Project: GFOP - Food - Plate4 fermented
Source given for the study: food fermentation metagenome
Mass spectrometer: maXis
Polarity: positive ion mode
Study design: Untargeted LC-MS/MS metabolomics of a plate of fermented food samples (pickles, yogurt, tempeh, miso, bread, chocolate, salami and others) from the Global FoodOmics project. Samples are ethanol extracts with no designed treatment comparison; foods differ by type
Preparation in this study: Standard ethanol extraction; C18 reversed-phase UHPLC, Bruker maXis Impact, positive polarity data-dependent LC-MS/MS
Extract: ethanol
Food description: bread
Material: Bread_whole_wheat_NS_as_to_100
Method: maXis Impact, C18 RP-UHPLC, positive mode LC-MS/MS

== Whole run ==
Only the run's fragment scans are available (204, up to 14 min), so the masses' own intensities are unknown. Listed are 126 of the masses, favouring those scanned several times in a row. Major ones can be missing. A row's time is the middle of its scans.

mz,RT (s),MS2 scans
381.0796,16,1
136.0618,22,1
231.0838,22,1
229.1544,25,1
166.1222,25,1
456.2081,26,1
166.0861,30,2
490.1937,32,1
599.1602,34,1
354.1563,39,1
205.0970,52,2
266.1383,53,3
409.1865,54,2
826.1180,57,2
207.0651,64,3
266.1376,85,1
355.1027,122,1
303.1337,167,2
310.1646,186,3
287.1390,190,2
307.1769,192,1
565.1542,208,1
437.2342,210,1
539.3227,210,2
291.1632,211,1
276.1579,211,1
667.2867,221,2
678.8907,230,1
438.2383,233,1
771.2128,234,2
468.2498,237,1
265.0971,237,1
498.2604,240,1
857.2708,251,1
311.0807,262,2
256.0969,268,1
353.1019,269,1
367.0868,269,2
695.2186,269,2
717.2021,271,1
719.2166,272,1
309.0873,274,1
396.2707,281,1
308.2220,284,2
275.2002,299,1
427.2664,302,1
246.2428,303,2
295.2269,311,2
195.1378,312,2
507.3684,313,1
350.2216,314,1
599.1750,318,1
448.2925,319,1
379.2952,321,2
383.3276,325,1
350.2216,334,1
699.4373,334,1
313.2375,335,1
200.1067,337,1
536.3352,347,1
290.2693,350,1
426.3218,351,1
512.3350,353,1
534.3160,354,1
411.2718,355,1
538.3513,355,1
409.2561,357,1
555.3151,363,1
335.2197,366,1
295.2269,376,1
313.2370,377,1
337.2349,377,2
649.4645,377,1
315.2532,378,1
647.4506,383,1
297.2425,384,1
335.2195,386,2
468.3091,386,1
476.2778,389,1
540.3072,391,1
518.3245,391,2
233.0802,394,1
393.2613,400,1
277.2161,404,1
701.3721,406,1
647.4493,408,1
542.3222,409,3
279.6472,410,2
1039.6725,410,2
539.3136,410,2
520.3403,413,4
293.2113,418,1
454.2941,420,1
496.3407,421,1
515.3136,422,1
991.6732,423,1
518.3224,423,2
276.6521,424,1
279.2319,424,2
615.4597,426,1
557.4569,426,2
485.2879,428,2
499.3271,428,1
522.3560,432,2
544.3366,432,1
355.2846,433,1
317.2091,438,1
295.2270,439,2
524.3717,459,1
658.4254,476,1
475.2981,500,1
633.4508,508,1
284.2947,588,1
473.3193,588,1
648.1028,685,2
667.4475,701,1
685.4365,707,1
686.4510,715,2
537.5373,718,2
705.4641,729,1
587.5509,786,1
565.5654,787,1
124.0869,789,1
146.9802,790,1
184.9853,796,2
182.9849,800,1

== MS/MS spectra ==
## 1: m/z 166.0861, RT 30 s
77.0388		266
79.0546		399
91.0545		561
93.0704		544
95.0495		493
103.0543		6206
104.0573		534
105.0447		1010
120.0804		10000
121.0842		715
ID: Putatively Phenylalanine (C9H11NO2, [M+H]+): NC(Cc1ccccc1)C(=O)O.
Annotated peaks: 79.0546 C6H7+ from *c1ccccc1 | 91.0545 C7H7+ benzyl/tropylium | 93.0704 C7H9+ from *Cc1ccccc1 | 95.0495 C6H7O+ loss of C3H5NO | 103.0543 C8H7+ loss of CH5NO2 | 120.0804 C8H10N+ phenylalanine immonium

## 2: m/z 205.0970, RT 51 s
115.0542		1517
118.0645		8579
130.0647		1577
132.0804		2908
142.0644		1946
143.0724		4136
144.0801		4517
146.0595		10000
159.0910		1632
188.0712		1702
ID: Level 2: Tryptophan | C11H12N2O2 | [M+H]+ | NC(Cc1c[nH]c2ccccc12)C(=O)O A positional isomer or stereoisomer could give the same spectrum.
Annotated peaks: 115.0542 C9H7+ loss of C2H6N2O2 | 118.0645 C8H8N+ from *c1c[nH]c2ccccc12 | 130.0647 C9H8N+ indolylmethyl (quinolinium) | 132.0804 C9H10N+ from *Cc1c[nH]c2ccccc12 | 142.0644 C10H8N+ loss of CH5NO2 | 143.0724 C10H9N+• | 144.0801 C10H10N+ loss of CH3NO2 | 146.0595 C9H8NO+ loss of C2H5NO | 159.0910 C10H11N2+ tryptophan immonium | 188.0712 C11H10NO2+ loss of NH3

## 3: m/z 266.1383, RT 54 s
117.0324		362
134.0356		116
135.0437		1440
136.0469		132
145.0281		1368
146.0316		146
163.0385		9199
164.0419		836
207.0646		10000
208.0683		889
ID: [M]+, C14H20NO4, C[N+](C)(C)CCOC(=O)C=Cc1ccc(O)c(O)c1, Caffeoylcholine [level 2] Regioisomers cannot be ruled out by MS2.
Annotated peaks: 117.0324 C8H5O+ loss of C6H15NO3 | 135.0437 C8H7O2+ from *C=Cc1ccc(O)c(O)c1 | 145.0281 C9H5O2+ | 163.0385 C9H7O3+ caffeoyl acylium | 207.0646 C11H11O4+ from *CCOC(=O)C=Cc1ccc(O)c(O)c1

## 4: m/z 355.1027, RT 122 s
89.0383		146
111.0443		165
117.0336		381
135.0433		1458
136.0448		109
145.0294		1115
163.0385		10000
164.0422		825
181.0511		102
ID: Chlorogenic Acid, C16H18O9, [M+H]+, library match (level 2). SMILES O=C(C=Cc1ccc(O)c(O)c1)OC1CC(O)(C(=O)O)CC(O)C1O Alternative with the same formula: Cryptochlorogenic acid (O=C(C=Cc1ccc(O)c(O)c1)OC1C(O)CC(O)(C(=O)O)CC1O).
Annotated peaks: 89.0383 C7H5+ | 117.0336 C8H5O+ | 135.0433 C8H7O2+ | 163.0385 C9H7O3+ loss of C7H12O6

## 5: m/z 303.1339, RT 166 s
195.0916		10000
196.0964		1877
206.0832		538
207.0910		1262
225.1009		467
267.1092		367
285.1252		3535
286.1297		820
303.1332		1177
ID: [M+H]+ of C16H18N2O4; best candidate, uncertain: Aspergillspin B, OCC(O)C(O)CC(O)c1nccc2c1[nH]c1ccccc12.
Annotated peaks: 195.0916 C13H11N2+ loss of C3H8O4 | 207.0910 C14H11N2+ | 225.1009 C14H13N2O+ loss of C2H6O3 | 303.1332 C16H19N2O4+ precursor
Structure candidates for C16H18N2O4 [M+H]+, most likely first: Aspergillspin B, OCC(O)C(O)CC(O)c1nccc2c1[nH]c1ccccc12 (63%) | none of these (37%)

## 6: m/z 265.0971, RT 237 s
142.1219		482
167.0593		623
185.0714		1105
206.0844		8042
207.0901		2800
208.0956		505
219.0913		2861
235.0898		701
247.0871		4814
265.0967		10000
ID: [M+H]+ of C16H12N2O2, probably Perlolyrine, OCc1ccc(-c2nccc3c2[nH]c2ccccc23)o1.
Annotated peaks: 167.0593 C11H7N2+ from *c1nccc2c1[nH]c1ccccc12 | 185.0714 C11H9N2O+ loss of C5H4O | 206.0844 C14H10N2+• | 219.0913 C15H11N2+ loss of CH2O2 | 247.0871 C16H11N2O+ loss of H2O | 265.0967 C16H13N2O2+ precursor
Structure candidates for C16H12N2O2 [M+H]+, most likely first: Perlolyrine, OCc1ccc(-c2nccc3c2[nH]c2ccccc23)o1 (74%) | none of these (26%)

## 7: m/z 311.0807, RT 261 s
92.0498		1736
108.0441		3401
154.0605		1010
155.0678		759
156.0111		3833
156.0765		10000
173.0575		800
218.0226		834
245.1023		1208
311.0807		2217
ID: [M+H]+ of C12H14N4O4S, probably Sulfadimethoxine, COc1cc(NS(=O)(=O)c2ccc(N)cc2)nc(OC)n1. Class: Benzene and substituted derivatives.
Annotated peaks: 92.0498 C6H6N+ from *c1ccc(N)cc1 | 108.0441 C6H6NO+ | 154.0605 C6H8N3O2+ from *Nc1cc(OC)nc(OC)n1 | 156.0111 C6H6NO2S+ from *S(=O)(=O)c1ccc(N)cc1 | 156.0765 C6H10N3O2+ from *Nc1cc(OC)nc(OC)n1 | 218.0226 C6H8N3O4S+ from *S(=O)(=O)Nc1cc(OC)nc(OC)n1 | 245.1023 C12H13N4O2+ loss of H2O2S | 311.0807 C12H15N4O4S+ precursor
Structure candidates for C12H14N4O4S [M+H]+, most likely first: Sulfadimethoxine, COc1cc(NS(=O)(=O)c2ccc(N)cc2)nc(OC)n1 (79%) | sulphamoprine, COc1cc(OC)nc(NS(=O)(=O)c2ccc(N)cc2)n1 (9%) | Sulfadoxine, COc1ncnc(NS(=O)(=O)c2ccc(N)cc2)c1OC (5%) | none of these (7%)

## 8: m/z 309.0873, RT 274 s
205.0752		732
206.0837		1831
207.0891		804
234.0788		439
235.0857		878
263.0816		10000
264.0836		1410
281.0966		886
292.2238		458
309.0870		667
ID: [M+H]+ of C17H12N2O4, probably Flazin, O=C(O)c1cc2c([nH]c3ccccc32)c(-c2ccc(CO)o2)n1.
Annotated peaks: 205.0752 C14H9N2+ loss of C3H4O4 | 206.0837 C14H10N2+• | 235.0857 C15H11N2O+ loss of C2H2O3 | 263.0816 C16H11N2O2+ loss of CH2O2 | 309.0870 C17H13N2O4+ precursor
Structure candidates for C17H12N2O4 [M+H]+, most likely first: Flazin, O=C(O)c1cc2c([nH]c3ccccc32)c(-c2ccc(CO)o2)n1 (81%) | none of these (19%)

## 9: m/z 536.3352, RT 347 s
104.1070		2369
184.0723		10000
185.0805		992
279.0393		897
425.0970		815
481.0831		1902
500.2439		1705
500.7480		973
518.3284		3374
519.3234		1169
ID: Likely the lipid PC 18:1 (C26H50NO8P, [M+H]+).
Annotated peaks: 104.1070 C5H14NO+ | 184.0723 C5H15NO4P+ | 185.0805 C9H13O4+

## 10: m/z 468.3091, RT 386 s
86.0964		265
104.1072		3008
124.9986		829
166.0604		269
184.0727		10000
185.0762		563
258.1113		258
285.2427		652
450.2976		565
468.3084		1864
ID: Level 3: LPC 14:0 | C22H46NO7P | [M+H]+.
Annotated peaks: 104.1072 C5H14NO+ | 184.0727 C5H15NO4P+ | 285.2427 C17H33O3+ loss of C5H14NO4P | 450.2976 C22H45NO6P+ loss of H2O | 468.3084 C22H47NO7P+ precursor

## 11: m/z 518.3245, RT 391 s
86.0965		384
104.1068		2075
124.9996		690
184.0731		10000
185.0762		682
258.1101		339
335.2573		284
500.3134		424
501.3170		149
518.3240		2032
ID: lysophosphatidylcholine; LPC 18:3; C26H48NO7P; [M+H]+.
Annotated peaks: 104.1068 C5H14NO+ | 124.9996 C2H6O4P+ | 184.0731 C5H15NO4P+ | 500.3134 C26H47NO6P+ loss of H2O | 518.3240 C26H49NO7P+ precursor

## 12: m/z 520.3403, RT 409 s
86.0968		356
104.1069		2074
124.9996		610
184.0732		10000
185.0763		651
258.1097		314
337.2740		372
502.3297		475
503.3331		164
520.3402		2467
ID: lysophosphatidylcholine; LPC 18:2; C26H50NO7P; [M+H]+.
Annotated peaks: 104.1069 C5H14NO+ | 124.9996 C2H6O4P+ | 184.0732 C5H15NO4P+ | 502.3297 C26H49NO6P+ loss of H2O | 520.3402 C26H51NO7P+ precursor

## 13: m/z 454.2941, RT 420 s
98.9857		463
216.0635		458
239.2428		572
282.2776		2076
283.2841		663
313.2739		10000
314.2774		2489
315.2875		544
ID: LPE 16:0, C21H44NO7P, [M+H]+; lysophosphatidylethanolamine by its class-specific fragments. The spectrum gives chain length, not branching or attachment site.
Annotated peaks: 216.0635 C5H15NO6P+ | 282.2776 C18H36NO+ loss of C3H9O6P | 313.2739 C19H37O3+ loss of C2H8NO4P | 315.2875 C19H39O3+ loss of C2H6NO4P

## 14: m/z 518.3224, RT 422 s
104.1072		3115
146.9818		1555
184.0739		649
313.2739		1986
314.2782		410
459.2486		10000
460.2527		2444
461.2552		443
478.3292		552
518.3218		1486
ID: Tentative: LPC 16:0 (C24H50NO7P, [M+Na]+).
Annotated peaks: 104.1072 C5H14NO+ | 146.9818 C2H5NaO4P+ | 313.2739 C19H37O3+ | 459.2486 C21H41NaO7P+ loss of C3H9N | 518.3218 C24H50NNaO7P+ precursor

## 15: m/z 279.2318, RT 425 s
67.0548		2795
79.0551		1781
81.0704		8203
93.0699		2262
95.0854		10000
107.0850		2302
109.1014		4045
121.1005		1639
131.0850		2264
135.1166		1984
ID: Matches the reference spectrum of FA 18:3: C18H30O2, ion [M+H]+. The chain is known only by its carbons and double bonds.
Annotated peaks: 67.0548 C5H7+ | 79.0551 C6H7+ | 81.0704 C6H9+ loss of C12H22O2 | 93.0699 C7H9+ loss of C11H22O2 | 95.0854 C7H11+ loss of C11H20O2 | 107.0850 C8H11+ loss of C10H20O2 | 109.1014 C8H13+ loss of C10H18O2 | 121.1005 C9H13+ loss of C9H18O2 | 131.0850 C10H11+ | 135.1166 C10H15+ loss of C8H16O2

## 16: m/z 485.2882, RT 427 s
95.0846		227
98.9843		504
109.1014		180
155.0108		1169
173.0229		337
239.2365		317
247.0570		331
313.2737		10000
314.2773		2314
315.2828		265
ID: [M+H]+ of LPG 16:0, C22H45O9P; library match, given at the level the spectrum supports.
Annotated peaks: 109.1014 C8H13+ | 155.0108 C3H8O5P+ | 239.2365 C16H31O+ | 247.0570 C6H16O8P+ | 313.2737 C19H37O3+ loss of C3H9O6P

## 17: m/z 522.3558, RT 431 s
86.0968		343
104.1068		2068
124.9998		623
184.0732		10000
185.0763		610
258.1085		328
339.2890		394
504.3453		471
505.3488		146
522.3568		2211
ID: Level 3: LPC 18:1 | C26H52NO7P | [M+H]+. The chain is known only by its carbons and double bonds.
Annotated peaks: 104.1068 C5H14NO+ | 124.9998 C2H6O4P+ | 184.0732 C5H15NO4P+ | 504.3453 C26H51NO6P+ loss of H2O | 522.3568 C26H53NO7P+ precursor

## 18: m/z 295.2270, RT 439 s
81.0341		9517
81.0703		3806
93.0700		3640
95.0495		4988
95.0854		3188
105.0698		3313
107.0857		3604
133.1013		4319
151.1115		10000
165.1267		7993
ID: Likely the lipid FA 18:3;O (C18H30O3, [M+H]+).
Annotated peaks: 81.0341 C5H5O+ | 81.0703 C6H9+ | 93.0700 C7H9+ | 95.0495 C6H7O+ | 95.0854 C7H11+ | 105.0698 C8H9+ loss of C10H22O3 | 107.0857 C8H11+ loss of C10H20O3 | 133.1013 C10H13+ loss of C8H18O3 | 151.1115 C10H15O+ loss of C8H16O2 | 165.1267 C11H17O+ loss of C7H14O2

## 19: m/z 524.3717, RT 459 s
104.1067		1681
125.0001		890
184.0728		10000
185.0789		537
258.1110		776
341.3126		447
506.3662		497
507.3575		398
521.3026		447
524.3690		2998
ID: Fragments are those of a lysophosphatidylcholine. Mass fits LPC 18:0, C26H54NO7P, as [M+H]+. The spectrum gives chain length, not branching or attachment site.
Annotated peaks: 104.1067 C5H14NO+ | 125.0001 C2H6O4P+ | 184.0728 C5H15NO4P+ | 524.3690 C26H55NO7P+ precursor

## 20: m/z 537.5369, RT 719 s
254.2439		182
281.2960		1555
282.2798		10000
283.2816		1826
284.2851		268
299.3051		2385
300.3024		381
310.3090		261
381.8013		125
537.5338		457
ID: [M+H]+ of C34H68N2O2; a weak lead is N-[2-(hexadecanoylamino)ethyl]hexadecanamide, CCCCCCCCCCCCCCCC(=O)NCCNC(=O)CCCCCCCCCCCCCCC or something close to it.
Annotated peaks: 281.2960 C18H37N2+ | 282.2798 C18H36NO+ | 299.3051 C18H39N2O+ | 537.5338 C34H69N2O2+ precursor

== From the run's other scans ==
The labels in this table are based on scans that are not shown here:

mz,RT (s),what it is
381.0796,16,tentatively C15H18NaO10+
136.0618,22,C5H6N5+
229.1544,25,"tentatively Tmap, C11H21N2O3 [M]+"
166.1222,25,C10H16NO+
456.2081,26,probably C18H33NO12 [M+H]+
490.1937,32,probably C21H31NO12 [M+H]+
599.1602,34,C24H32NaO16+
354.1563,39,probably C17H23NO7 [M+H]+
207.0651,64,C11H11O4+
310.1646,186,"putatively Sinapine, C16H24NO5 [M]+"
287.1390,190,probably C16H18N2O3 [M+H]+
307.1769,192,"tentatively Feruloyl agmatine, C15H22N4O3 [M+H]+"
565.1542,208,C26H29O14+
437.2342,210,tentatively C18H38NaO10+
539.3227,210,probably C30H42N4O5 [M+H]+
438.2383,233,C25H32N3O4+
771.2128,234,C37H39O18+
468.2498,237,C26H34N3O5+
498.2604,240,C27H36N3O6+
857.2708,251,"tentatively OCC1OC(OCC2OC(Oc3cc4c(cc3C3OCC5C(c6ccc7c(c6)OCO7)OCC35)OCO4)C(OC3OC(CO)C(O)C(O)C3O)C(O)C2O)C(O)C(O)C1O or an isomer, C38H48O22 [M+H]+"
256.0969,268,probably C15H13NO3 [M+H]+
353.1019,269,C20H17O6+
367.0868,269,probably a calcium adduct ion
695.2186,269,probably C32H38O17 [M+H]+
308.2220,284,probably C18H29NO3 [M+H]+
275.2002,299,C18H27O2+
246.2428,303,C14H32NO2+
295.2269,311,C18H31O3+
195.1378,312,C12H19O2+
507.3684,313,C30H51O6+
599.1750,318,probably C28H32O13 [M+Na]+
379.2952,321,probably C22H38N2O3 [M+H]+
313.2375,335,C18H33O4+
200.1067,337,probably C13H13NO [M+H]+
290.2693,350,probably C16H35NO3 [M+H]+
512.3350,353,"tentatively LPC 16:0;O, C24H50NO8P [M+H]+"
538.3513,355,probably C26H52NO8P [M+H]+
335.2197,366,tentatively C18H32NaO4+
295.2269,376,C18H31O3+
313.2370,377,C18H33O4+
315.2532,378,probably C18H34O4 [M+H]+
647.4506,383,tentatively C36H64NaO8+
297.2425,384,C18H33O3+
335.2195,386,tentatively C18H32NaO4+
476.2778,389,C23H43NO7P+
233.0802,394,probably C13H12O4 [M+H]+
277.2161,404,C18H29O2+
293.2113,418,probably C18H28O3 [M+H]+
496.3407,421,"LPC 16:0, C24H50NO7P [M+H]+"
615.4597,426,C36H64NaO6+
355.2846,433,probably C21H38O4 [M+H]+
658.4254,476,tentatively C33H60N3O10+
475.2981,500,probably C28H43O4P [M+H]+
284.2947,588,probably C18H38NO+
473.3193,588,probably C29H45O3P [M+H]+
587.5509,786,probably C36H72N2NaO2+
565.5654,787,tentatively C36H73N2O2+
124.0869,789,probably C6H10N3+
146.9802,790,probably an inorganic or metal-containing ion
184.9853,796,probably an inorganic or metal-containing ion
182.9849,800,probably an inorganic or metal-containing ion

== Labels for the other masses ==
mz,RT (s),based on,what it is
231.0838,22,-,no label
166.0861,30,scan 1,"putatively Phenylalanine, C9H11NO2 [M+H]+"
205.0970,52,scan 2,"putatively Tryptophan, C11H12N2O2 [M+H]+"
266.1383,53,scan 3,"putatively Caffeoylcholine, C14H20NO4 [M]+"
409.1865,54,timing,probably [2M+H]+ of the molecule that gives 205.0970 (putatively Tryptophan)
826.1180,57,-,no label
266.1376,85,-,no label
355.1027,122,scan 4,"putatively Chlorogenic Acid or an isomer, C16H18O9 [M+H]+"
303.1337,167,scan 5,"tentatively Aspergillspin B, C16H18N2O4 [M+H]+"
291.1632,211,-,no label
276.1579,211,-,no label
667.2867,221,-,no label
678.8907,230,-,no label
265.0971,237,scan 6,"likely Perlolyrine, C16H12N2O2 [M+H]+"
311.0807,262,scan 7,"likely Sulfadimethoxine, C12H14N4O4S [M+H]+, often an added standard"
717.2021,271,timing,probably [M+Na]+ of the molecule that gives 695.2186 (C32H38O17)
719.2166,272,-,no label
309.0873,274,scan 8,"likely Flazin, C17H12N2O4 [M+H]+"
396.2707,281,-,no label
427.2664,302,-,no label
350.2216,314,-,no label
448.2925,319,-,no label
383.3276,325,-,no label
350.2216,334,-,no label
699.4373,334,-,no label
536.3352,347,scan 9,"likely PC 18:1, C26H50NO8P [M+H]+"
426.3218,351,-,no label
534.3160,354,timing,probably [M+Na]+ of the molecule that gives 512.3350 (tentatively LPC 16:0;O)
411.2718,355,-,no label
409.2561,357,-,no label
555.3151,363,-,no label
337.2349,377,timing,probably [M+Na]+ of the molecule that gives 315.2532 (C18H34O4)
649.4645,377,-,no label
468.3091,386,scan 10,"LPC 14:0, C22H46NO7P [M+H]+"
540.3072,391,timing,probably [M+Na]+ of the molecule that gives 518.3245 (LPC 18:3)
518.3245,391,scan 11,"LPC 18:3, C26H48NO7P [M+H]+"
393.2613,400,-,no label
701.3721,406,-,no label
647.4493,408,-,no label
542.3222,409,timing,probably [M+Na]+ of the molecule that gives 520.3403 (LPC 18:2)
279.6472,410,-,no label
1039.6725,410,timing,probably [2M+H]+ of the molecule that gives 520.3403 (LPC 18:2)
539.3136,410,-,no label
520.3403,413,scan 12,"LPC 18:2, C26H50NO7P [M+H]+"
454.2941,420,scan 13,"LPE 16:0, C21H44NO7P [M+H]+"
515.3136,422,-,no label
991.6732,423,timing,probably [2M+H]+ of the molecule that gives 496.3407 (LPC 16:0)
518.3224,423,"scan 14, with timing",probably [M+Na]+ of the molecule that gives 496.3407 (LPC 16:0)
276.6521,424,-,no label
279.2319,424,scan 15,"putatively FA 18:3, C18H30O2 [M+H]+"
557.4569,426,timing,probably [2M+H]+ of the molecule that gives 279.2319 (putatively FA 18:3)
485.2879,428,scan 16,"putatively LPG 16:0, C22H45O9P [M+H]+"
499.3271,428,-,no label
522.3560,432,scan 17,"LPC 18:1, C26H52NO7P [M+H]+"
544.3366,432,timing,probably [M+Na]+ of the molecule that gives 522.3560 (LPC 18:1)
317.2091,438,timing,probably [M+Na]+ of the molecule that gives 295.2270 (likely FA 18:3;O)
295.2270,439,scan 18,"likely FA 18:3;O, C18H30O3 [M+H]+"
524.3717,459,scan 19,"LPC 18:0, C26H54NO7P [M+H]+"
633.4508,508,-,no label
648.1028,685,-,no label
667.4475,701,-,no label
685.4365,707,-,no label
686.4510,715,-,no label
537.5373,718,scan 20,"tentatively N-[2-(hexadecanoylamino)ethyl]hexadecanamide or an isomer, C34H68N2O2 [M+H]+, usually a lab contaminant"
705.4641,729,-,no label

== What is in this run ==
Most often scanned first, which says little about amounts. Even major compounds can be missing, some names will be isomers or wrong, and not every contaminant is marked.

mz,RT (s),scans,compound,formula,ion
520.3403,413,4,LPC 18:2,C26H50NO7P,[M+H]+
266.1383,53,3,putatively Caffeoylcholine,C14H20NO4,[M]+
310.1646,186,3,putatively Sinapine,C16H24NO5,[M]+
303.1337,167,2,tentatively Aspergillspin B,C16H18N2O4,[M+H]+
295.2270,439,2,likely FA 18:3;O,C18H30O3,[M+H]+
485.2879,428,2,putatively LPG 16:0,C22H45O9P,[M+H]+
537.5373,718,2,"tentatively N-[2-(hexadecanoylamino)ethyl]hexadecanamide or an isomer, usually a lab contaminant",C34H68N2O2,[M+H]+
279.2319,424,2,putatively FA 18:3,C18H30O2,[M+H]+
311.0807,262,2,"likely Sulfadimethoxine, often an added standard",C12H14N4O4S,[M+H]+
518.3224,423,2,LPC 16:0,C24H50NO7P,probably [M+Na]+
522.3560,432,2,LPC 18:1,C26H52NO7P,[M+H]+
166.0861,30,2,putatively Phenylalanine,C9H11NO2,[M+H]+
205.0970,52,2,putatively Tryptophan,C11H12N2O2,[M+H]+
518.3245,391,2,LPC 18:3,C26H48NO7P,[M+H]+
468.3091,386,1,LPC 14:0,C22H46NO7P,[M+H]+
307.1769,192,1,tentatively Feruloyl agmatine,C15H22N4O3,[M+H]+
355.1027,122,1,putatively Chlorogenic Acid or an isomer,C16H18O9,[M+H]+
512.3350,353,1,tentatively LPC 16:0;O,C24H50NO8P,[M+H]+
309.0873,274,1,likely Flazin,C17H12N2O4,[M+H]+
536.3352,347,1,likely PC 18:1,C26H50NO8P,[M+H]+
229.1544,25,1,tentatively Tmap,C11H21N2O3,[M]+
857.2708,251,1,tentatively OCC1OC(OCC2OC(Oc3cc4c(cc3C3OCC5C(c6ccc7c(c6)OCO7)OCC35)OCO4)C(OC3OC(CO)C(O)C(O)C3O)C(O)C2O)C(O)C(O)C1O or an isomer,C38H48O22,[M+H]+
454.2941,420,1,LPE 16:0,C21H44NO7P,[M+H]+
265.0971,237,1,likely Perlolyrine,C16H12N2O2,[M+H]+
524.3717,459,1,LPC 18:0,C26H54NO7P,[M+H]+